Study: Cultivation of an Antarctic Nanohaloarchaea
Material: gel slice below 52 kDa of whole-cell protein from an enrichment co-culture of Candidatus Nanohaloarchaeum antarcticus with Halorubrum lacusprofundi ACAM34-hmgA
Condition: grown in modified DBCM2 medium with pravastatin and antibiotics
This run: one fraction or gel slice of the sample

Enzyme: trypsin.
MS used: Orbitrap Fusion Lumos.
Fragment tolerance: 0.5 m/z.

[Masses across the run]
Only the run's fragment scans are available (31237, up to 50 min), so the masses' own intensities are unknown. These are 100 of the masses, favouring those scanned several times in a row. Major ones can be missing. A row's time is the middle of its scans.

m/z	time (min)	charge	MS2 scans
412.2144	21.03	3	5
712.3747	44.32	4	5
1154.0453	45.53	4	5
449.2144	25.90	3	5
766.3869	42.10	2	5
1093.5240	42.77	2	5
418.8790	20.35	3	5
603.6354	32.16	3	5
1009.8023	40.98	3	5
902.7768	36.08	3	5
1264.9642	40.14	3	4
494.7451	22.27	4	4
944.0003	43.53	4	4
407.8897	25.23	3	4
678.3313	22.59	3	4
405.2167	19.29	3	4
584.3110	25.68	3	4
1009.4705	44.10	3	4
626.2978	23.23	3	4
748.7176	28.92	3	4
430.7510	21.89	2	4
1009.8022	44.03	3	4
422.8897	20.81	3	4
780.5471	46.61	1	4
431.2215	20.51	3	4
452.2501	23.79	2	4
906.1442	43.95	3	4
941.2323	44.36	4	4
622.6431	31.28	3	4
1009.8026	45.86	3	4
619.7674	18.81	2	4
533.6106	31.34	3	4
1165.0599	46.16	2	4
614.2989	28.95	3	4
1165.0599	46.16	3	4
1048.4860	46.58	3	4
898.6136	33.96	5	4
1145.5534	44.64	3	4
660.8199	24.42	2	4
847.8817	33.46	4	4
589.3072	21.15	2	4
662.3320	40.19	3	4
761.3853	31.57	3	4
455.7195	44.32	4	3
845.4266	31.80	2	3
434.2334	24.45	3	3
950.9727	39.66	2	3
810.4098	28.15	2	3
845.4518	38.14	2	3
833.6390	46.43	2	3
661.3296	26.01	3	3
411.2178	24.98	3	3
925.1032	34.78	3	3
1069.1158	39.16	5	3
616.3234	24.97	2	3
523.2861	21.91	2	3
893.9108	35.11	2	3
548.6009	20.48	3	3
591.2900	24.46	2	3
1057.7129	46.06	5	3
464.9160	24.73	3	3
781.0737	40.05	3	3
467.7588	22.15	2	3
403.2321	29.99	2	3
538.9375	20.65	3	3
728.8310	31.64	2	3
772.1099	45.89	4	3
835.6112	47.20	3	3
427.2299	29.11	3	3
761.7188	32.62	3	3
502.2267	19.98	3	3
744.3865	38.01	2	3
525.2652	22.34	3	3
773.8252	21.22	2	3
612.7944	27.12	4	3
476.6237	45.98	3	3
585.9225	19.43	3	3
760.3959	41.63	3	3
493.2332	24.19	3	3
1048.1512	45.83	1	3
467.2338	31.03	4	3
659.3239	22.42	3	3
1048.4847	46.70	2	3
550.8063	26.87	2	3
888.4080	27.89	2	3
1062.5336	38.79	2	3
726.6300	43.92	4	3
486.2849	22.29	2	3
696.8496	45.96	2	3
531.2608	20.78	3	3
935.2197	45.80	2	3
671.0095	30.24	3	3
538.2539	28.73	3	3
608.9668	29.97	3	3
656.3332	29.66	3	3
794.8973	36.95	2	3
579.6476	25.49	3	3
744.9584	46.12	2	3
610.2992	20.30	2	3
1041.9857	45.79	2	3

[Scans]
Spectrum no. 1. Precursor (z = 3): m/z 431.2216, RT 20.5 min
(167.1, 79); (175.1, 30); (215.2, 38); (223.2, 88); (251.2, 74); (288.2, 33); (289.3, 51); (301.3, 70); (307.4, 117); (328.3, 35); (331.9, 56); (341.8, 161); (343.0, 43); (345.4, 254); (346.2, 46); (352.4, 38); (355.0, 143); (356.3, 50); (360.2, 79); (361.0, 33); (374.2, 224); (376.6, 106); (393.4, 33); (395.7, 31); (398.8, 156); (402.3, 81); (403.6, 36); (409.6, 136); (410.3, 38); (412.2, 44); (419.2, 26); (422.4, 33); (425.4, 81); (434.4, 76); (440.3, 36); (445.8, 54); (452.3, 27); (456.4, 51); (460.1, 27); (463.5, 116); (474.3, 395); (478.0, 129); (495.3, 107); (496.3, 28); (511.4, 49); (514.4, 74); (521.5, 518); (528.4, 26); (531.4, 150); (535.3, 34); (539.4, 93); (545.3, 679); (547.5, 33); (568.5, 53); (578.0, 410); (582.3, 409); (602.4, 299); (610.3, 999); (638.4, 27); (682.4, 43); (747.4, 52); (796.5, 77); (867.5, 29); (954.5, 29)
Ranking: {"HASEK[Carbamidomethyl]HAAAAGGK": "medium, 65%", "[Carbamidomethyl]-HASEKHAAAAGGK": "very low, 10%", "HASE[Carbamidomethyl]KHAAAAGGK": "very low, 5%"}
The peaks do not settle the modification site.
Explained peaks, taking the likeliest candidate:
(167.1, 79) n/a; (175.1, 30) n/a; (215.2, 38) n/a; (223.2, 88) n/a; (251.2, 74) n/a; (288.2, 33) n/a; (289.3, 51) n/a; (301.3, 70) n/a; (307.4, 117) n/a; (328.3, 35) n/a; (331.9, 56) n/a; (341.8, 161) y8++; (343.0, 43) n/a; (345.4, 254) n/a; (346.2, 46) n/a; (352.4, 38) n/a; (355.0, 143) n/a; (356.3, 50) n/a; (360.2, 79) n/a; (361.0, 33) n/a; (374.2, 224) b6++; (376.6, 106) n/a; (393.4, 33) n/a; (395.7, 31) n/a; (398.8, 156) n/a; (402.3, 81) n/a; (403.6, 36) n/a; (409.6, 136) b7++; (410.3, 38) n/a; (412.2, 44) n/a; (419.2, 26) n/a; (422.4, 33) n/a; (425.4, 81) n/a; (434.4, 76) y9++; (440.3, 36) n/a; (445.8, 54) n/a; (452.3, 27) n/a; (456.4, 51) n/a; (460.1, 27) n/a; (463.5, 116) n/a; (474.3, 395) y6+; (478.0, 129) n/a; (495.3, 107) n/a; (496.3, 28) n/a; (511.4, 49) n/a; (514.4, 74) n/a; (521.5, 518) n/a; (528.4, 26) n/a; (531.4, 150) n/a; (535.3, 34) n/a; (539.4, 93) n/a; (545.3, 679) y7+; (547.5, 33) n/a; (568.5, 53) n/a; (578.0, 410) y12++; (582.3, 409) a5+; (602.4, 299) n/a; (610.3, 999) b5+; (638.4, 27) n/a; (682.4, 43) y8+; (747.4, 52) b6+; (796.5, 77) n/a; (867.5, 29) y9+; (954.5, 29) n/a

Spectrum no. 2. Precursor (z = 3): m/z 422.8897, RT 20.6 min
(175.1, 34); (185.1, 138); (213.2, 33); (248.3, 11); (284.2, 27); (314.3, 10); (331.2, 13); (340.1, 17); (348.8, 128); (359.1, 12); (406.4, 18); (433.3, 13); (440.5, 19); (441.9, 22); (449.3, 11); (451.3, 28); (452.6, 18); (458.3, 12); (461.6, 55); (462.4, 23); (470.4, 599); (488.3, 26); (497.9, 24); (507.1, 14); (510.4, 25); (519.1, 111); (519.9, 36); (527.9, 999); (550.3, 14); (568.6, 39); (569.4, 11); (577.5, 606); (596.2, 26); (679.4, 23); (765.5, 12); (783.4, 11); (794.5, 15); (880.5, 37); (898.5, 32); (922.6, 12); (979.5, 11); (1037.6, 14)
Ranking: {"IVDGADEVHRR": "medium, 70%", "LVDGADEVHRR": "very low, 25%"}
The sequence fits with Ile and with Leu.
Explained peaks, taking the likeliest candidate:
(175.1, 34) y1+; (185.1, 138) a2+; (213.2, 33) b2+; (248.3, 11) n/a; (284.2, 27) y4++; (314.3, 10) n/a; (331.2, 13) n/a; (340.1, 17) n/a; (348.8, 128) y5++; (359.1, 12) n/a; (406.4, 18) n/a; (433.3, 13) n/a; (440.5, 19) n/a; (441.9, 22) y7++; (449.3, 11) n/a; (451.3, 28) y3-NH3+; (452.6, 18) n/a; (458.3, 12) n/a; (461.6, 55) n/a; (462.4, 23) n/a; (470.4, 599) y8++; (488.3, 26) n/a; (497.9, 24) n/a; (507.1, 14) n/a; (510.4, 25) n/a; (519.1, 111) y9-H2O++ or y9-NH3++; (519.9, 36) n/a; (527.9, 999) y9++; (550.3, 14) n/a; (568.6, 39) n/a; (569.4, 11) n/a; (577.5, 606) y10++; (596.2, 26) n/a; (679.4, 23) y5-NH3+; (765.5, 12) n/a; (783.4, 11) n/a; (794.5, 15) n/a; (880.5, 37) n/a; (898.5, 32) n/a; (922.6, 12) n/a; (979.5, 11) n/a; (1037.6, 14) n/a

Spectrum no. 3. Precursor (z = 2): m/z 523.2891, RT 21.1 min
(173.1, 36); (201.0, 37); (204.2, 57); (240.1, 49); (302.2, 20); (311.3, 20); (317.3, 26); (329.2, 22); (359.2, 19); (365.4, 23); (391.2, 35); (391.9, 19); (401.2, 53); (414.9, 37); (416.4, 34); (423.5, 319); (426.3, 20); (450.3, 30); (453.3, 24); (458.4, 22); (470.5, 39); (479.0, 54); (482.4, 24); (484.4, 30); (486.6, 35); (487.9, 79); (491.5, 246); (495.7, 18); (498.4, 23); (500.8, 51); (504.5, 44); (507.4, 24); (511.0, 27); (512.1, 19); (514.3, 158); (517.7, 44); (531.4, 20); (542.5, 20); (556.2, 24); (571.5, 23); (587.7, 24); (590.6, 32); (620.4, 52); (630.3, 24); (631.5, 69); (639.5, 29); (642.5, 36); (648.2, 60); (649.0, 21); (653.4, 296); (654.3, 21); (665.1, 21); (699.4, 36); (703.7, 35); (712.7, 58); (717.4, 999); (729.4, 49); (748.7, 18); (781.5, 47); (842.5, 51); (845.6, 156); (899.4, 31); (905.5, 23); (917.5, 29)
Ranking: {"AEKPGM[Oxidation]VIGK": "high, 99%"}
Explained peaks:
(173.1, 36) a2+; (201.0, 37) n/a; (204.2, 57) y2+; (240.1, 49) n/a; (302.2, 20) n/a; (311.3, 20) b3-H2O+; (317.3, 26) y3+; (329.2, 22) b3+; (359.2, 19) n/a; (365.4, 23) n/a; (391.2, 35) n/a; (391.9, 19) n/a; (401.2, 53) n/a; (414.9, 37) n/a; (416.4, 34) y4+; (423.5, 319) y8++; (426.3, 20) n/a; (450.3, 30) n/a; (453.3, 24) n/a; (458.4, 22) n/a; (470.5, 39) n/a; (479.0, 54) n/a; (482.4, 24) n/a; (484.4, 30) n/a; (486.6, 35) n/a; (487.9, 79) n/a; (491.5, 246) n/a; (495.7, 18) n/a; (498.4, 23) n/a; (500.8, 51) n/a; (504.5, 44) n/a; (507.4, 24) n/a; (511.0, 27) n/a; (512.1, 19) n/a; (514.3, 158) parent-H2O++; (517.7, 44) n/a; (531.4, 20) n/a; (542.5, 20) n/a; (556.2, 24) n/a; (571.5, 23) n/a; (587.7, 24) n/a; (590.6, 32) n/a; (620.4, 52) y6+; (630.3, 24) b6+; (631.5, 69) n/a; (639.5, 29) n/a; (642.5, 36) n/a; (648.2, 60) n/a; (649.0, 21) n/a; (653.4, 296) n/a; (654.3, 21) n/a; (665.1, 21) n/a; (699.4, 36) y7-H2O+; (703.7, 35) n/a; (712.7, 58) n/a; (717.4, 999) y7+; (729.4, 49) b7+; (748.7, 18) n/a; (781.5, 47) n/a; (842.5, 51) b8+; (845.6, 156) y8+; (899.4, 31) b9+; (905.5, 23) n/a; (917.5, 29) n/a

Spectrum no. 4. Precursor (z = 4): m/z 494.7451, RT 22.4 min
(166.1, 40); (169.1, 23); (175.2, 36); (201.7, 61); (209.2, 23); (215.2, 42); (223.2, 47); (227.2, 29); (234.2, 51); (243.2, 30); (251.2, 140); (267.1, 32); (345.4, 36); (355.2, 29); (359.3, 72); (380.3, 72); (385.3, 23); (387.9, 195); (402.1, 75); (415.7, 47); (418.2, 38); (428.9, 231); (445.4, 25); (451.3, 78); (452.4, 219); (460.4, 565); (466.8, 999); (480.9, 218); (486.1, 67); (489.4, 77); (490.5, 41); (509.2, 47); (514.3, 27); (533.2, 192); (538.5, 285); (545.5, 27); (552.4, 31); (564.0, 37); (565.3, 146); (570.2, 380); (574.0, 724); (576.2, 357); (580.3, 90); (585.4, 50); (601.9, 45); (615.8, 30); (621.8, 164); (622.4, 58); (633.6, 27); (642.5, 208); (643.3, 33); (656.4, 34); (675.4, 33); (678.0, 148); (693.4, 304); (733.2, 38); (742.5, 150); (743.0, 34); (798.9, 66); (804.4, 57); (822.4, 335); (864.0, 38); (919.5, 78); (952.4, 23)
Ranking: {"LHELEAHADADTAAEARR": "high, 99%"}
Explained peaks:
(166.1, 40) n/a; (169.1, 23) n/a; (175.2, 36) y1+; (201.7, 61) n/a; (209.2, 23) n/a; (215.2, 42) n/a; (223.2, 47) a2+; (227.2, 29) n/a; (234.2, 51) n/a; (243.2, 30) n/a; (251.2, 140) b2+; (267.1, 32) n/a; (345.4, 36) n/a; (355.2, 29) n/a; (359.3, 72) n/a; (380.3, 72) b3+; (385.3, 23) n/a; (387.9, 195) y7++; (402.1, 75) n/a; (415.7, 47) n/a; (418.2, 38) n/a; (428.9, 231) y12+++; (445.4, 25) n/a; (451.3, 78) n/a; (452.4, 219) y13+++; (460.4, 565) n/a; (466.8, 999) n/a; (480.9, 218) y9++; (486.1, 67) n/a; (489.4, 77) n/a; (490.5, 41) n/a; (509.2, 47) n/a; (514.3, 27) n/a; (533.2, 192) y15+++; (538.5, 285) y10++; (545.5, 27) n/a; (552.4, 31) n/a; (564.0, 37) n/a; (565.3, 146) n/a; (570.2, 380) n/a; (574.0, 724) y11++; (576.2, 357) y16+++; (580.3, 90) n/a; (585.4, 50) n/a; (601.9, 45) b11++; (615.8, 30) n/a; (621.8, 164) y17+++; (622.4, 58) b5+; (633.6, 27) n/a; (642.5, 208) y12++; (643.3, 33) n/a; (656.4, 34) y6-NH3+; (675.4, 33) b6-H2O+; (678.0, 148) y13++; (693.4, 304) b6+; (733.2, 38) n/a; (742.5, 150) y14++; (743.0, 34) n/a; (798.9, 66) y15++; (804.4, 57) n/a; (822.4, 335) n/a; (864.0, 38) n/a; (919.5, 78) n/a; (952.4, 23) n/a

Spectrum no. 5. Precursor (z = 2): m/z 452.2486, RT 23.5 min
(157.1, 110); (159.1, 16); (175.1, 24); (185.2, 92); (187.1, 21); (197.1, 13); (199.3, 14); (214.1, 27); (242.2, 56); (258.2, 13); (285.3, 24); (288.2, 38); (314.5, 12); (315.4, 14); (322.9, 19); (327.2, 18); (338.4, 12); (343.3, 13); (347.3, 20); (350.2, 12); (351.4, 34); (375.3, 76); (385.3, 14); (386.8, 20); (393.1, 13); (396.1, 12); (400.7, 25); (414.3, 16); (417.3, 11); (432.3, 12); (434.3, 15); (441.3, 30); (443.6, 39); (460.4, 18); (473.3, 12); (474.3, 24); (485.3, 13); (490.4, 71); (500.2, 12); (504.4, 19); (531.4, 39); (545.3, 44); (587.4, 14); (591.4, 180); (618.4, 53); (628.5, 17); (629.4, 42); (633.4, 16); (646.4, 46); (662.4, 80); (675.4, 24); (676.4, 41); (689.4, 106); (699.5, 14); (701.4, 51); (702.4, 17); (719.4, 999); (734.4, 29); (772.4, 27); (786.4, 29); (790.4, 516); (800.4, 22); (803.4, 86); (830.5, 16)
Ranking: {"LAGATDSIR": "high, 99%"}
Explained peaks:
(157.1, 110) y1-H2O+ or a2+; (159.1, 16) n/a; (175.1, 24) y1+; (185.2, 92) b2+; (187.1, 21) n/a; (197.1, 13) n/a; (199.3, 14) n/a; (214.1, 27) a3+; (242.2, 56) b3+; (258.2, 13) n/a; (285.3, 24) a4+; (288.2, 38) y2+; (314.5, 12) n/a; (315.4, 14) n/a; (322.9, 19) n/a; (327.2, 18) n/a; (338.4, 12) n/a; (343.3, 13) n/a; (347.3, 20) n/a; (350.2, 12) n/a; (351.4, 34) n/a; (375.3, 76) y3+; (385.3, 14) n/a; (386.8, 20) n/a; (393.1, 13) n/a; (396.1, 12) n/a; (400.7, 25) n/a; (414.3, 16) n/a; (417.3, 11) n/a; (432.3, 12) n/a; (434.3, 15) n/a; (441.3, 30) n/a; (443.6, 39) n/a; (460.4, 18) n/a; (473.3, 12) n/a; (474.3, 24) n/a; (485.3, 13) n/a; (490.4, 71) y4+; (500.2, 12) n/a; (504.4, 19) n/a; (531.4, 39) n/a; (545.3, 44) n/a; (587.4, 14) n/a; (591.4, 180) y5+; (618.4, 53) n/a; (628.5, 17) n/a; (629.4, 42) n/a; (633.4, 16) n/a; (646.4, 46) n/a; (662.4, 80) y6+; (675.4, 24) n/a; (676.4, 41) n/a; (689.4, 106) n/a; (699.5, 14) n/a; (701.4, 51) n/a; (702.4, 17) n/a; (719.4, 999) y7+; (734.4, 29) n/a; (772.4, 27) y8-H2O+; (786.4, 29) n/a; (790.4, 516) y8+; (800.4, 22) n/a; (803.4, 86) n/a; (830.5, 16) n/a

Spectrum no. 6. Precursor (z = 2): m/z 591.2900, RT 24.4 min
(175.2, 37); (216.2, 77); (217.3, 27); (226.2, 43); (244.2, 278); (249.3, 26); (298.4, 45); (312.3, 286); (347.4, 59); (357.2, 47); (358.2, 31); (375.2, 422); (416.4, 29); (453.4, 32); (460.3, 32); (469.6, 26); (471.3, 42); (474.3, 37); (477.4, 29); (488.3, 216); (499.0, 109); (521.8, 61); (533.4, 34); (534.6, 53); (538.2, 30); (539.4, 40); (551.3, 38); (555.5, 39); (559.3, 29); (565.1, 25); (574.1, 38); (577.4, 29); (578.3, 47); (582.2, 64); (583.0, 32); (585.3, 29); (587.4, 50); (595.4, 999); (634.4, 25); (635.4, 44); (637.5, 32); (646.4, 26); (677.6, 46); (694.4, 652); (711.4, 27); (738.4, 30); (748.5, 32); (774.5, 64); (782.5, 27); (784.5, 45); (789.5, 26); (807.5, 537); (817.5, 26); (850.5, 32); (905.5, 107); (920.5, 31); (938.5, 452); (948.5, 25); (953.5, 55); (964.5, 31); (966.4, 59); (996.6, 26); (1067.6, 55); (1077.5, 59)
Ranking: {"NEMIVPADHR": "high, 99%"}
Explained peaks:
(175.2, 37) y1+; (216.2, 77) a2+; (217.3, 27) n/a; (226.2, 43) b2-H2O+; (244.2, 278) b2+; (249.3, 26) n/a; (298.4, 45) n/a; (312.3, 286) y2+; (347.4, 59) n/a; (357.2, 47) b3-H2O+; (358.2, 31) n/a; (375.2, 422) b3+; (416.4, 29) n/a; (453.4, 32) n/a; (460.3, 32) a4+; (469.6, 26) n/a; (471.3, 42) b4-NH3+; (474.3, 37) n/a; (477.4, 29) n/a; (488.3, 216) b4+; (499.0, 109) n/a; (521.8, 61) n/a; (533.4, 34) n/a; (534.6, 53) n/a; (538.2, 30) n/a; (539.4, 40) n/a; (551.3, 38) n/a; (555.5, 39) n/a; (559.3, 29) a5+; (565.1, 25) n/a; (574.1, 38) n/a; (577.4, 29) y5-H2O+; (578.3, 47) y5-NH3+; (582.2, 64) n/a; (583.0, 32) n/a; (585.3, 29) n/a; (587.4, 50) b5+; (595.4, 999) y5+; (634.4, 25) n/a; (635.4, 44) n/a; (637.5, 32) n/a; (646.4, 26) n/a; (677.6, 46) n/a; (694.4, 652) y6+; (711.4, 27) n/a; (738.4, 30) b7-NH3+; (748.5, 32) n/a; (774.5, 64) n/a; (782.5, 27) n/a; (784.5, 45) n/a; (789.5, 26) y7-H2O+; (807.5, 537) y7+; (817.5, 26) n/a; (850.5, 32) n/a; (905.5, 107) n/a; (920.5, 31) y8-H2O+; (938.5, 452) y8+; (948.5, 25) n/a; (953.5, 55) n/a; (964.5, 31) n/a; (966.4, 59) n/a; (996.6, 26) n/a; (1067.6, 55) y9+; (1077.5, 59) n/a

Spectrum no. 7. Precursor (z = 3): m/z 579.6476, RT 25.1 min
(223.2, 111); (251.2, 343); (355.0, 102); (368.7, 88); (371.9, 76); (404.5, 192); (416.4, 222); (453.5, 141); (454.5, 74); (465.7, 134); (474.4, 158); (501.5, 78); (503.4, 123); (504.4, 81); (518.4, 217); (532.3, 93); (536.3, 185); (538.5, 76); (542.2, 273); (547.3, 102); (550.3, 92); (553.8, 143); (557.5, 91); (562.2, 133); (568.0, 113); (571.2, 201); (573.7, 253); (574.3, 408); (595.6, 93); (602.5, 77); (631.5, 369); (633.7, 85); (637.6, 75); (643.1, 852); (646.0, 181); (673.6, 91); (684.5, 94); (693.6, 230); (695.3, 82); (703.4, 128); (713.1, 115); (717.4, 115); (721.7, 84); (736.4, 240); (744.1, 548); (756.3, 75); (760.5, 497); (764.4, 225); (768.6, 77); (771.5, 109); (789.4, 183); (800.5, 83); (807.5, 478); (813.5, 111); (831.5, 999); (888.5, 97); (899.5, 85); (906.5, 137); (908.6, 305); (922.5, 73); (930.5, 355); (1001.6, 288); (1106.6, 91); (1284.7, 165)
Ranking: {"LHTTPE[Carbamidomethyl]AVAELNTRK": "fairly high, 90%"}
Explained peaks:
(223.2, 111) a2+; (251.2, 343) b2+; (355.0, 102) n/a; (368.7, 88) b6++; (371.9, 76) y6-H2O++; (404.5, 192) b7++; (416.4, 222) y7++; (453.5, 141) n/a; (454.5, 74) n/a; (465.7, 134) y8++; (474.4, 158) n/a; (501.5, 78) n/a; (503.4, 123) n/a; (504.4, 81) n/a; (518.4, 217) y4+; (532.3, 93) b5-H2O+; (536.3, 185) n/a; (538.5, 76) n/a; (542.2, 273) y14+++; (547.3, 102) n/a; (550.3, 92) b5+; (553.8, 143) b10++; (557.5, 91) n/a; (562.2, 133) n/a; (568.0, 113) n/a; (571.2, 201) n/a; (573.7, 253) parent-H2O+++; (574.3, 408) n/a; (595.6, 93) n/a; (602.5, 77) n/a; (631.5, 369) y5+; (633.7, 85) n/a; (637.6, 75) n/a; (643.1, 852) y11++; (646.0, 181) n/a; (673.6, 91) n/a; (684.5, 94) y12-H2O++; (693.6, 230) y12++; (695.3, 82) n/a; (703.4, 128) n/a; (713.1, 115) n/a; (717.4, 115) n/a; (721.7, 84) n/a; (736.4, 240) b6+; (744.1, 548) y13++; (756.3, 75) n/a; (760.5, 497) y6+; (764.4, 225) n/a; (768.6, 77) n/a; (771.5, 109) n/a; (789.4, 183) b7-H2O+; (800.5, 83) n/a; (807.5, 478) b7+; (813.5, 111) y7-H2O+; (831.5, 999) y7+; (888.5, 97) b8-H2O+; (899.5, 85) n/a; (906.5, 137) b8+; (908.6, 305) n/a; (922.5, 73) n/a; (930.5, 355) y8+; (1001.6, 288) y9+; (1106.6, 91) b10+; (1284.7, 165) y11+

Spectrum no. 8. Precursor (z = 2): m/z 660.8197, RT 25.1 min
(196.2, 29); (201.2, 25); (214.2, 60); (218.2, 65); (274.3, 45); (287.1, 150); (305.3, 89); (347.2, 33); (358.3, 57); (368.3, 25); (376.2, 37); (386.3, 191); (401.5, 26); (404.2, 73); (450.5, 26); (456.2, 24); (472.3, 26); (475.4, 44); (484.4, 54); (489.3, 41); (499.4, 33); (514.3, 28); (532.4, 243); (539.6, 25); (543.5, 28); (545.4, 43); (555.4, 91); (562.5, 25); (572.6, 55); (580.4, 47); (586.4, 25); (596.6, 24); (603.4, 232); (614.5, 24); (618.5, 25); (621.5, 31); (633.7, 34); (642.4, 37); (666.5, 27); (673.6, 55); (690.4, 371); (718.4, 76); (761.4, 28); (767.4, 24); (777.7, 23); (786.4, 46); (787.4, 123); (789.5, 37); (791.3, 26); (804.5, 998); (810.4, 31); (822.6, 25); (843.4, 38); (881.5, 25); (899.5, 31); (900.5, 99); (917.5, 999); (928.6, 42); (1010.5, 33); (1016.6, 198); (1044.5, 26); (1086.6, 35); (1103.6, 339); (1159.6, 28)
Ranking: {"GC[Carbamidomethyl]SVINSAGGATAR": "high, 99%"}
Explained peaks:
(196.2, 29) n/a; (201.2, 25) n/a; (214.2, 60) n/a; (218.2, 65) b2+; (274.3, 45) n/a; (287.1, 150) b3-H2O+; (305.3, 89) b3+; (347.2, 33) y3+; (358.3, 57) n/a; (368.3, 25) n/a; (376.2, 37) a4+; (386.3, 191) b4-H2O+; (401.5, 26) n/a; (404.2, 73) b4+; (450.5, 26) n/a; (456.2, 24) n/a; (472.3, 26) n/a; (475.4, 44) y5+; (484.4, 54) n/a; (489.3, 41) a5+; (499.4, 33) b5-H2O+; (514.3, 28) y6-H2O+; (532.4, 243) y6+; (539.6, 25) n/a; (543.5, 28) n/a; (545.4, 43) n/a; (555.4, 91) n/a; (562.5, 25) n/a; (572.6, 55) n/a; (580.4, 47) n/a; (586.4, 25) y7-NH3+; (596.6, 24) n/a; (603.4, 232) y7+; (614.5, 24) b6-NH3+; (618.5, 25) n/a; (621.5, 31) n/a; (633.7, 34) n/a; (642.4, 37) n/a; (666.5, 27) n/a; (673.6, 55) n/a; (690.4, 371) y8+; (718.4, 76) b7+; (761.4, 28) a8+; (767.4, 24) n/a; (777.7, 23) n/a; (786.4, 46) y9-H2O+; (787.4, 123) y9-NH3+; (789.5, 37) b8+; (791.3, 26) n/a; (804.5, 998) y9+; (810.4, 31) n/a; (822.6, 25) n/a; (843.4, 38) n/a; (881.5, 25) n/a; (899.5, 31) y10-H2O+; (900.5, 99) y10-NH3+; (917.5, 999) y10+; (928.6, 42) n/a; (1010.5, 33) n/a; (1016.6, 198) y11+; (1044.5, 26) n/a; (1086.6, 35) n/a; (1103.6, 339) y12+; (1159.6, 28) n/a

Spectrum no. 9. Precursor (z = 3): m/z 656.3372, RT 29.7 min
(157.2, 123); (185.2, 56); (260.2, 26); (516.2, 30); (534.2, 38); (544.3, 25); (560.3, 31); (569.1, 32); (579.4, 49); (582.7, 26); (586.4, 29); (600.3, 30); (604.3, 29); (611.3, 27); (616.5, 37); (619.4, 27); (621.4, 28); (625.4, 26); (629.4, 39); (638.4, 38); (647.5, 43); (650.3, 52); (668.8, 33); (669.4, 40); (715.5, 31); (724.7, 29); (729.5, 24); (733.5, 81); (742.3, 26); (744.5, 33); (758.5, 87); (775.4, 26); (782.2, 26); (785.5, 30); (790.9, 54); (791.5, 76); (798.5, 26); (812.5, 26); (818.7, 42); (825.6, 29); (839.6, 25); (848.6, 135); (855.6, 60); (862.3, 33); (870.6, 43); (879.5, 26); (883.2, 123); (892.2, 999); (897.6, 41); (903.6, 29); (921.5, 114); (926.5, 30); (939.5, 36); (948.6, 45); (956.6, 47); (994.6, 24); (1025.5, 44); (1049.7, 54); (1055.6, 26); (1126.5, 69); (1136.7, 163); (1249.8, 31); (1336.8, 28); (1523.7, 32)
Ranking: {"ALSDDESISKYTPTAQLK": "high, 99%"}
Explained peaks:
(157.2, 123) a2+; (185.2, 56) b2+; (260.2, 26) y2+; (516.2, 30) n/a; (534.2, 38) n/a; (544.3, 25) n/a; (560.3, 31) n/a; (569.1, 32) y10++; (579.4, 49) n/a; (582.7, 26) n/a; (586.4, 29) n/a; (600.3, 30) n/a; (604.3, 29) n/a; (611.3, 27) n/a; (616.5, 37) n/a; (619.4, 27) n/a; (621.4, 28) n/a; (625.4, 26) y11++; (629.4, 39) n/a; (638.4, 38) n/a; (647.5, 43) n/a; (650.3, 52) n/a; (668.8, 33) n/a; (669.4, 40) n/a; (715.5, 31) n/a; (724.7, 29) n/a; (729.5, 24) n/a; (733.5, 81) y13++; (742.3, 26) n/a; (744.5, 33) n/a; (758.5, 87) y7+; (775.4, 26) n/a; (782.2, 26) n/a; (785.5, 30) n/a; (790.9, 54) n/a; (791.5, 76) n/a; (798.5, 26) n/a; (812.5, 26) n/a; (818.7, 42) n/a; (825.6, 29) n/a; (839.6, 25) n/a; (848.6, 135) y15++; (855.6, 60) n/a; (862.3, 33) n/a; (870.6, 43) n/a; (879.5, 26) n/a; (883.2, 123) y16-H2O++; (892.2, 999) y16++; (897.6, 41) n/a; (903.6, 29) n/a; (921.5, 114) y8+; (926.5, 30) n/a; (939.5, 36) y17-H2O++; (948.6, 45) y17++; (956.6, 47) n/a; (994.6, 24) n/a; (1025.5, 44) n/a; (1049.7, 54) y9+; (1055.6, 26) n/a; (1126.5, 69) n/a; (1136.7, 163) y10+; (1249.8, 31) y11+; (1336.8, 28) y12+; (1523.7, 32) n/a

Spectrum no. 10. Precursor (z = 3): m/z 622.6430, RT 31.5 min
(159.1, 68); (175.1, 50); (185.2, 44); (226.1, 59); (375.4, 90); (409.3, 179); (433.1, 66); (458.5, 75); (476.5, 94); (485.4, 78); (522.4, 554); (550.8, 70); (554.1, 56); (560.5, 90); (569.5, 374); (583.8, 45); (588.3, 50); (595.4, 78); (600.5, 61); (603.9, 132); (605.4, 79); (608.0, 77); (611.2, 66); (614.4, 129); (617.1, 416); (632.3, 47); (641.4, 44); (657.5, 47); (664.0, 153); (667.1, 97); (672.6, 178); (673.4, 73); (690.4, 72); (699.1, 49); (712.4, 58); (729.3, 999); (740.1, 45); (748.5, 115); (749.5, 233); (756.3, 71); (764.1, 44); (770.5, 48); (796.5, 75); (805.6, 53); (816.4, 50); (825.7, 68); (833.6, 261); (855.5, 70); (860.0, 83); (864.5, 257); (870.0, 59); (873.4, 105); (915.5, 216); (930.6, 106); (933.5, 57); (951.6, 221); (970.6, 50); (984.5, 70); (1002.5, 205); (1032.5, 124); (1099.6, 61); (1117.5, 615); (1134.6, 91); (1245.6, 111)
Ranking: {"[Carbamidomethyl]-AAREEDWSDKVLSFR": "very low, 25%", "AARE[Carbamidomethyl]EDWSDKVLSFR": "very low, 25%", "AAREE[Carbamidomethyl]DWSDKVLSFR": "very low, 10%"}
The peaks do not settle the modification site.
Explained peaks, taking the likeliest candidate:
(159.1, 68) immonium W; (175.1, 50) y1+; (185.2, 44) n/a; (226.1, 59) n/a; (375.4, 90) y6++; (409.3, 179) y3+; (433.1, 66) y7++; (458.5, 75) b7++; (476.5, 94) y8++; (485.4, 78) b4+; (522.4, 554) y4+; (550.8, 70) n/a; (554.1, 56) n/a; (560.5, 90) y9-H2O++; (569.5, 374) y9++; (583.8, 45) n/a; (588.3, 50) n/a; (595.4, 78) n/a; (600.5, 61) n/a; (603.9, 132) n/a; (605.4, 79) n/a; (608.0, 77) n/a; (611.2, 66) n/a; (614.4, 129) b5+ or b10-H2O++; (617.1, 416) parent-H2O+++; (632.3, 47) n/a; (641.4, 44) n/a; (657.5, 47) n/a; (664.0, 153) b11-H2O++; (667.1, 97) n/a; (672.6, 178) n/a; (673.4, 73) n/a; (690.4, 72) n/a; (699.1, 49) n/a; (712.4, 58) b6-NH3+; (729.3, 999) b6+; (740.1, 45) n/a; (748.5, 115) n/a; (749.5, 233) y6+; (756.3, 71) n/a; (764.1, 44) n/a; (770.5, 48) n/a; (796.5, 75) n/a; (805.6, 53) n/a; (816.4, 50) n/a; (825.7, 68) n/a; (833.6, 261) n/a; (855.5, 70) n/a; (860.0, 83) n/a; (864.5, 257) y7+; (870.0, 59) n/a; (873.4, 105) n/a; (915.5, 216) b7+; (930.6, 106) n/a; (933.5, 57) n/a; (951.6, 221) y8+; (970.6, 50) n/a; (984.5, 70) b8-H2O+; (1002.5, 205) b8+; (1032.5, 124) n/a; (1099.6, 61) n/a; (1117.5, 615) b9+; (1134.6, 91) n/a; (1245.6, 111) b10+

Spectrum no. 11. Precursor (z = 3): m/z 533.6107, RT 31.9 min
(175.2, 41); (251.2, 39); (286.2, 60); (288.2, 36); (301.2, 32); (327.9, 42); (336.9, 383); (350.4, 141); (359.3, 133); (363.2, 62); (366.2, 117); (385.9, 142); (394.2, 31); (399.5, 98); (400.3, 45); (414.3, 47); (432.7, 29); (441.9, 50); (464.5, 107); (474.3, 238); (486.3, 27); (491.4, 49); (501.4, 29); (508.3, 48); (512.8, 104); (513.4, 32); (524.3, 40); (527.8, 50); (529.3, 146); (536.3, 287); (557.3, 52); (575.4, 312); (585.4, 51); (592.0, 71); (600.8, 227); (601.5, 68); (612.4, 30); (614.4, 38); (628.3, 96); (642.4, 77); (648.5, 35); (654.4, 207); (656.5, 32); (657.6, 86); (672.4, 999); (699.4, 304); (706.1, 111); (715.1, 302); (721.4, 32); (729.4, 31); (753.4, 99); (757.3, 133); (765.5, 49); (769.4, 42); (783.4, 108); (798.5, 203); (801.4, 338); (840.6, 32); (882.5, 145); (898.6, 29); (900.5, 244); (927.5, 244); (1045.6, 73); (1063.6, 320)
Ranking: {"[Carbamidomethyl]-IDIHYVEPTDALR": "fairly high, 85%"}
Explained peaks:
(175.2, 41) y1+; (251.2, 39) n/a; (286.2, 60) b2+; (288.2, 36) y2+; (301.2, 32) n/a; (327.9, 42) n/a; (336.9, 383) y6++; (350.4, 141) b5++; (359.3, 133) y3+; (363.2, 62) n/a; (366.2, 117) n/a; (385.9, 142) n/a; (394.2, 31) n/a; (399.5, 98) n/a; (400.3, 45) n/a; (414.3, 47) n/a; (432.7, 29) n/a; (441.9, 50) n/a; (464.5, 107) b7++; (474.3, 238) y4+; (486.3, 27) n/a; (491.4, 49) n/a; (501.4, 29) n/a; (508.3, 48) a4+; (512.8, 104) b8++; (513.4, 32) n/a; (524.3, 40) n/a; (527.8, 50) n/a; (529.3, 146) n/a; (536.3, 287) b4+; (557.3, 52) y5-H2O+; (575.4, 312) y5+; (585.4, 51) n/a; (592.0, 71) n/a; (600.8, 227) y10++; (601.5, 68) n/a; (612.4, 30) n/a; (614.4, 38) n/a; (628.3, 96) n/a; (642.4, 77) n/a; (648.5, 35) n/a; (654.4, 207) y6-H2O+; (656.5, 32) b11++; (657.6, 86) y11++; (672.4, 999) y6+; (699.4, 304) b5+; (706.1, 111) y12-H2O++; (715.1, 302) y12++; (721.4, 32) n/a; (729.4, 31) n/a; (753.4, 99) n/a; (757.3, 133) n/a; (765.5, 49) n/a; (769.4, 42) n/a; (783.4, 108) y7-H2O+; (798.5, 203) b6+; (801.4, 338) y7+; (840.6, 32) n/a; (882.5, 145) y8-H2O+; (898.6, 29) n/a; (900.5, 244) y8+; (927.5, 244) b7+; (1045.6, 73) y9-H2O+; (1063.6, 320) y9+

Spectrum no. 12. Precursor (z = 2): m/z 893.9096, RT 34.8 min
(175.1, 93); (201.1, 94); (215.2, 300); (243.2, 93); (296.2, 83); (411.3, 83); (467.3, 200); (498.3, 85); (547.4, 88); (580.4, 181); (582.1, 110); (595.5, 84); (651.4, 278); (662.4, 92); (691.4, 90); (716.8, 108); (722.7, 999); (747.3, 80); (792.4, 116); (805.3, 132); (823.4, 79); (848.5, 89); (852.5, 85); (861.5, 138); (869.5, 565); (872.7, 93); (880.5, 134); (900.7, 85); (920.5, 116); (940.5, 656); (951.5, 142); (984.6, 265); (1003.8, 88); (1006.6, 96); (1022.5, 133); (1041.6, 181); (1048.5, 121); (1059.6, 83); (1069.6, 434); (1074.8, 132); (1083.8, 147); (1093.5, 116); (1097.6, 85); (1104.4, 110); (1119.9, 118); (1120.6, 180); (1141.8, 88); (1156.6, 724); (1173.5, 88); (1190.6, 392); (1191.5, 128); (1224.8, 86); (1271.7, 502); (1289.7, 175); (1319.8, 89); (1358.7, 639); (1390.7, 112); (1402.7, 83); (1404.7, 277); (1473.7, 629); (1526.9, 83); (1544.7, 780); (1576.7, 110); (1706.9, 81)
Ranking: {"EIADSDSEAFAALYER": "high, 99%"}
Explained peaks:
(175.1, 93) y1+; (201.1, 94) n/a; (215.2, 300) a2+; (243.2, 93) b2+; (296.2, 83) b3-H2O+; (411.3, 83) b4-H2O+; (467.3, 200) y3+; (498.3, 85) b5-H2O+; (547.4, 88) n/a; (580.4, 181) y4+; (582.1, 110) n/a; (595.5, 84) n/a; (651.4, 278) y5+; (662.4, 92) n/a; (691.4, 90) n/a; (716.8, 108) n/a; (722.7, 999) n/a; (747.3, 80) n/a; (792.4, 116) n/a; (805.3, 132) n/a; (823.4, 79) n/a; (848.5, 89) n/a; (852.5, 85) y7-NH3+; (861.5, 138) n/a; (869.5, 565) y7+; (872.7, 93) n/a; (880.5, 134) n/a; (900.7, 85) n/a; (920.5, 116) n/a; (940.5, 656) y8+; (951.5, 142) n/a; (984.6, 265) n/a; (1003.8, 88) n/a; (1006.6, 96) n/a; (1022.5, 133) n/a; (1041.6, 181) n/a; (1048.5, 121) n/a; (1059.6, 83) n/a; (1069.6, 434) y9+; (1074.8, 132) n/a; (1083.8, 147) n/a; (1093.5, 116) n/a; (1097.6, 85) n/a; (1104.4, 110) n/a; (1119.9, 118) n/a; (1120.6, 180) n/a; (1141.8, 88) n/a; (1156.6, 724) y10+; (1173.5, 88) n/a; (1190.6, 392) n/a; (1191.5, 128) n/a; (1224.8, 86) n/a; (1271.7, 502) y11+; (1289.7, 175) n/a; (1319.8, 89) n/a; (1358.7, 639) y12+; (1390.7, 112) n/a; (1402.7, 83) n/a; (1404.7, 277) n/a; (1473.7, 629) y13+; (1526.9, 83) n/a; (1544.7, 780) y14+; (1576.7, 110) n/a; (1706.9, 81) n/a

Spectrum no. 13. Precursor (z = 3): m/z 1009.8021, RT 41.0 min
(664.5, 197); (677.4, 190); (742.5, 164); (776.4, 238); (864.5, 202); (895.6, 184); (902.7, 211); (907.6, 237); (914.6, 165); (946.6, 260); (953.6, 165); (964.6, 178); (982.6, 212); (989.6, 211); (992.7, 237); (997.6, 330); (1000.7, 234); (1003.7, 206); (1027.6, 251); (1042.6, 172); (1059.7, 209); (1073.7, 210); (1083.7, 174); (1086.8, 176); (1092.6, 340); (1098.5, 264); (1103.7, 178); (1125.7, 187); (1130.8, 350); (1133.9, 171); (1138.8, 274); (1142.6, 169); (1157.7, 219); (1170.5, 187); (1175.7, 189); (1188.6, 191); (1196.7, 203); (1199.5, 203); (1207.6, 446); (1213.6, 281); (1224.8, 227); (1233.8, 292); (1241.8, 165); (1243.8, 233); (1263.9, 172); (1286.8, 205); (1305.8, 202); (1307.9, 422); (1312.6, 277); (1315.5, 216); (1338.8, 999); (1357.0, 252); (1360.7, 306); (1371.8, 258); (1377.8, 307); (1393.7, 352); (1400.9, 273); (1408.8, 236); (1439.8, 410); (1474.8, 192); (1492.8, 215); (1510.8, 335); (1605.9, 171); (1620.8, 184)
Ranking: {"IVDAYAEAMEEGKGAVSVDGQMVDEATNK": "fairly high, 90%"}
Explained peaks:
(664.5, 197) n/a; (677.4, 190) y6+; (742.5, 164) n/a; (776.4, 238) y7+; (864.5, 202) n/a; (895.6, 184) n/a; (902.7, 211) n/a; (907.6, 237) y8+; (914.6, 165) n/a; (946.6, 260) n/a; (953.6, 165) n/a; (964.6, 178) b9+; (982.6, 212) n/a; (989.6, 211) n/a; (992.7, 237) n/a; (997.6, 330) n/a; (1000.7, 234) n/a; (1003.7, 206) n/a; (1027.6, 251) n/a; (1042.6, 172) n/a; (1059.7, 209) n/a; (1073.7, 210) n/a; (1083.7, 174) n/a; (1086.8, 176) n/a; (1092.6, 340) y10+; (1098.5, 264) n/a; (1103.7, 178) n/a; (1125.7, 187) n/a; (1130.8, 350) n/a; (1133.9, 171) y22++; (1138.8, 274) n/a; (1142.6, 169) n/a; (1157.7, 219) n/a; (1170.5, 187) n/a; (1175.7, 189) n/a; (1188.6, 191) n/a; (1196.7, 203) n/a; (1199.5, 203) n/a; (1207.6, 446) y11+; (1213.6, 281) n/a; (1224.8, 227) b24-H2O++ or y24-H2O++; (1233.8, 292) y24++ or b24++; (1241.8, 165) n/a; (1243.8, 233) n/a; (1263.9, 172) n/a; (1286.8, 205) n/a; (1305.8, 202) n/a; (1307.9, 422) n/a; (1312.6, 277) n/a; (1315.5, 216) n/a; (1338.8, 999) n/a; (1357.0, 252) n/a; (1360.7, 306) n/a; (1371.8, 258) n/a; (1377.8, 307) n/a; (1393.7, 352) y13+; (1400.9, 273) n/a; (1408.8, 236) n/a; (1439.8, 410) n/a; (1474.8, 192) n/a; (1492.8, 215) y14+; (1510.8, 335) n/a; (1605.9, 171) n/a; (1620.8, 184) y16+

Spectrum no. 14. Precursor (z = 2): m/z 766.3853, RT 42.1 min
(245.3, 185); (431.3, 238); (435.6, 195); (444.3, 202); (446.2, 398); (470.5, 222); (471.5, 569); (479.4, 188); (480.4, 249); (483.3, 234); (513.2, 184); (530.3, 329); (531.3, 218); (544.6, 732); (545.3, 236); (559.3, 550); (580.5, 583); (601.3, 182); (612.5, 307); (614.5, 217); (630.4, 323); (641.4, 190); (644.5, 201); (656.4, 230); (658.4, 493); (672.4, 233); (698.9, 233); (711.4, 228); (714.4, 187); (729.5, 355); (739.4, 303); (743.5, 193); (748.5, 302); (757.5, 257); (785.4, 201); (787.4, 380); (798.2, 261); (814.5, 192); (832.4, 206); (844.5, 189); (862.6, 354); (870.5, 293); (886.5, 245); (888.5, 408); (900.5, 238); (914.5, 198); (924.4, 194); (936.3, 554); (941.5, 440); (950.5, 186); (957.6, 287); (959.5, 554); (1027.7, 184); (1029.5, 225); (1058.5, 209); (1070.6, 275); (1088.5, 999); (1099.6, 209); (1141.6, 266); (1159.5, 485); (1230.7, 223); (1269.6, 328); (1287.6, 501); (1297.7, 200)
Ranking: {"MAQDIVETAEAAGIL": "high, 99%"}
Explained peaks:
(245.3, 185) y2+; (431.3, 238) n/a; (435.6, 195) n/a; (444.3, 202) y5+; (446.2, 398) b4+; (470.5, 222) n/a; (471.5, 569) n/a; (479.4, 188) n/a; (480.4, 249) n/a; (483.3, 234) n/a; (513.2, 184) n/a; (530.3, 329) n/a; (531.3, 218) n/a; (544.6, 732) n/a; (545.3, 236) n/a; (559.3, 550) b5+; (580.5, 583) n/a; (601.3, 182) n/a; (612.5, 307) n/a; (614.5, 217) n/a; (630.4, 323) a6+; (641.4, 190) b6-NH3+; (644.5, 201) y7+; (656.4, 230) n/a; (658.4, 493) b6+; (672.4, 233) n/a; (698.9, 233) n/a; (711.4, 228) n/a; (714.4, 187) n/a; (729.5, 355) n/a; (739.4, 303) n/a; (743.5, 193) n/a; (748.5, 302) n/a; (757.5, 257) parent-H2O++; (785.4, 201) n/a; (787.4, 380) b7+; (798.2, 261) n/a; (814.5, 192) n/a; (832.4, 206) n/a; (844.5, 189) n/a; (862.6, 354) n/a; (870.5, 293) b8-H2O+; (886.5, 245) n/a; (888.5, 408) b8+; (900.5, 238) n/a; (914.5, 198) n/a; (924.4, 194) n/a; (936.3, 554) n/a; (941.5, 440) b9-H2O+; (950.5, 186) n/a; (957.6, 287) n/a; (959.5, 554) b9+; (1027.7, 184) n/a; (1029.5, 225) n/a; (1058.5, 209) n/a; (1070.6, 275) b10-H2O+; (1088.5, 999) b10+; (1099.6, 209) n/a; (1141.6, 266) b11-H2O+; (1159.5, 485) b11+; (1230.7, 223) b12+; (1269.6, 328) b13-H2O+; (1287.6, 501) b13+; (1297.7, 200) n/a

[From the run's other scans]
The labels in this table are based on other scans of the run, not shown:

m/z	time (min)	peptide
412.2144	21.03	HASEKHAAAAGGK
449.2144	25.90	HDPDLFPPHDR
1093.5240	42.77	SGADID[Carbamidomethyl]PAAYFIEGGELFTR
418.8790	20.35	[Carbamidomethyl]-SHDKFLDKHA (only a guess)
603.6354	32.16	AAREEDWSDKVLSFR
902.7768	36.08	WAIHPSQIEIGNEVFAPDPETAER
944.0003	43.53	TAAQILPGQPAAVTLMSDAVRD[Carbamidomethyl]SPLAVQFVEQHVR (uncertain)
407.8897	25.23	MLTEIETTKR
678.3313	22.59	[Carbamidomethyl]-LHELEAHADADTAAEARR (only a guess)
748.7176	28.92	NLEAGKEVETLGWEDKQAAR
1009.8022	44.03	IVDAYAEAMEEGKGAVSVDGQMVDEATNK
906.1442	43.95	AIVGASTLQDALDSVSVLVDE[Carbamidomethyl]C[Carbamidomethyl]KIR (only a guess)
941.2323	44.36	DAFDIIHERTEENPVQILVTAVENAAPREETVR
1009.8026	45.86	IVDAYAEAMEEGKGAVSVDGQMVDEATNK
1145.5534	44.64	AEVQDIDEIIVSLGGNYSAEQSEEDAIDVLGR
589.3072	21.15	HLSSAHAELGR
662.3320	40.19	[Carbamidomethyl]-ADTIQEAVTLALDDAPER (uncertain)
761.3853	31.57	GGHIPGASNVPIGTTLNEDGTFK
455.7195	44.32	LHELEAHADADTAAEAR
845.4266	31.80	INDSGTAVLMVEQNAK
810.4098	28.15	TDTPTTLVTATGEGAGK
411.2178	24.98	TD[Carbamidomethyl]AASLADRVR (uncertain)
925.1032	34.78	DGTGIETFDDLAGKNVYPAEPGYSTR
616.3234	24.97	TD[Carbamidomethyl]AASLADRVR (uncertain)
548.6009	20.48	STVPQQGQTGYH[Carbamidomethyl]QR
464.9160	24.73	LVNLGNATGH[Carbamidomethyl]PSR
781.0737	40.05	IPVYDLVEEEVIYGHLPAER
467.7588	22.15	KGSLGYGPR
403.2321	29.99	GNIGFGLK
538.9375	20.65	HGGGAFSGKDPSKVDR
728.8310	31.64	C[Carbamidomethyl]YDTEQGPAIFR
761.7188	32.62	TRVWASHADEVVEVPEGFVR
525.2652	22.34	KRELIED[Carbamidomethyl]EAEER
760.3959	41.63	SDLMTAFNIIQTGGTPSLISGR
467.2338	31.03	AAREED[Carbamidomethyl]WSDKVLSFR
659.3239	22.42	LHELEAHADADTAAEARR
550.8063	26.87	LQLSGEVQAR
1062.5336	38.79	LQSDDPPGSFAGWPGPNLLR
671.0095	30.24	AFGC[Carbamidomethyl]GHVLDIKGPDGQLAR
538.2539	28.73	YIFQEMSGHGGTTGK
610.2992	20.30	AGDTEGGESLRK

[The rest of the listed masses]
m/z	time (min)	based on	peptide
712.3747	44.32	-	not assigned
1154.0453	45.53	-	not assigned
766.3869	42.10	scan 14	MAQDIVETAEAAGIL
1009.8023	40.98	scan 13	IVDAYAEAMEEGKGAVSVDGQMVDEATNK
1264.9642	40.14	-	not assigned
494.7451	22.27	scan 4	LHELEAHADADTAAEARR
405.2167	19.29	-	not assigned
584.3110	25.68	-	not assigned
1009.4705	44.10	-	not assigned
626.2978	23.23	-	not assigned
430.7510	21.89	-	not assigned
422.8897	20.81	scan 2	IVDGADEVHRR (I or L uncertain)
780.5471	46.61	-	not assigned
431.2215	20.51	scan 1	HASEK[Carbamidomethyl]HAAAAGGK (uncertain)
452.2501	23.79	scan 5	LAGATDSIR
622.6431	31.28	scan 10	[Carbamidomethyl]-AAREEDWSDKVLSFR (only a guess)
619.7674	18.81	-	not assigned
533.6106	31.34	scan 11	[Carbamidomethyl]-IDIHYVEPTDALR
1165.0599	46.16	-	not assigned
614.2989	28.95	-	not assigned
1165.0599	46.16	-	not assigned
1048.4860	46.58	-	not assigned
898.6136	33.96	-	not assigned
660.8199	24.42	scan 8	GC[Carbamidomethyl]SVINSAGGATAR
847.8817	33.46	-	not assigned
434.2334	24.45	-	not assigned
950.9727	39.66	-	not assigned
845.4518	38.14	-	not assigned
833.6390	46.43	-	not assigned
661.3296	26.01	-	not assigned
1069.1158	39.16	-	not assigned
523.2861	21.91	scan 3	AEKPGM[Oxidation]VIGK
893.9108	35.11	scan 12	EIADSDSEAFAALYER
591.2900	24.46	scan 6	NEMIVPADHR
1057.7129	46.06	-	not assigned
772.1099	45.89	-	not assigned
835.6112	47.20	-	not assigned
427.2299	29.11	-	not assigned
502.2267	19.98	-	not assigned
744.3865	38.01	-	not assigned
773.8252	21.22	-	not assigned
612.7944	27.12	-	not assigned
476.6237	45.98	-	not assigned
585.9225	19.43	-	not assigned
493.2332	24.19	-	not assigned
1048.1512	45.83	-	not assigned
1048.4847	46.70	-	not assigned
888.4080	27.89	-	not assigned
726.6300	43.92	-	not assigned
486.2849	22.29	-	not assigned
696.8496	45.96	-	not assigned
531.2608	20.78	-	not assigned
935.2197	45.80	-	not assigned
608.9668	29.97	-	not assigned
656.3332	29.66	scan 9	ALSDDESISKYTPTAQLK
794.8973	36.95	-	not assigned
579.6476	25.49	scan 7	LHTTPE[Carbamidomethyl]AVAELNTRK
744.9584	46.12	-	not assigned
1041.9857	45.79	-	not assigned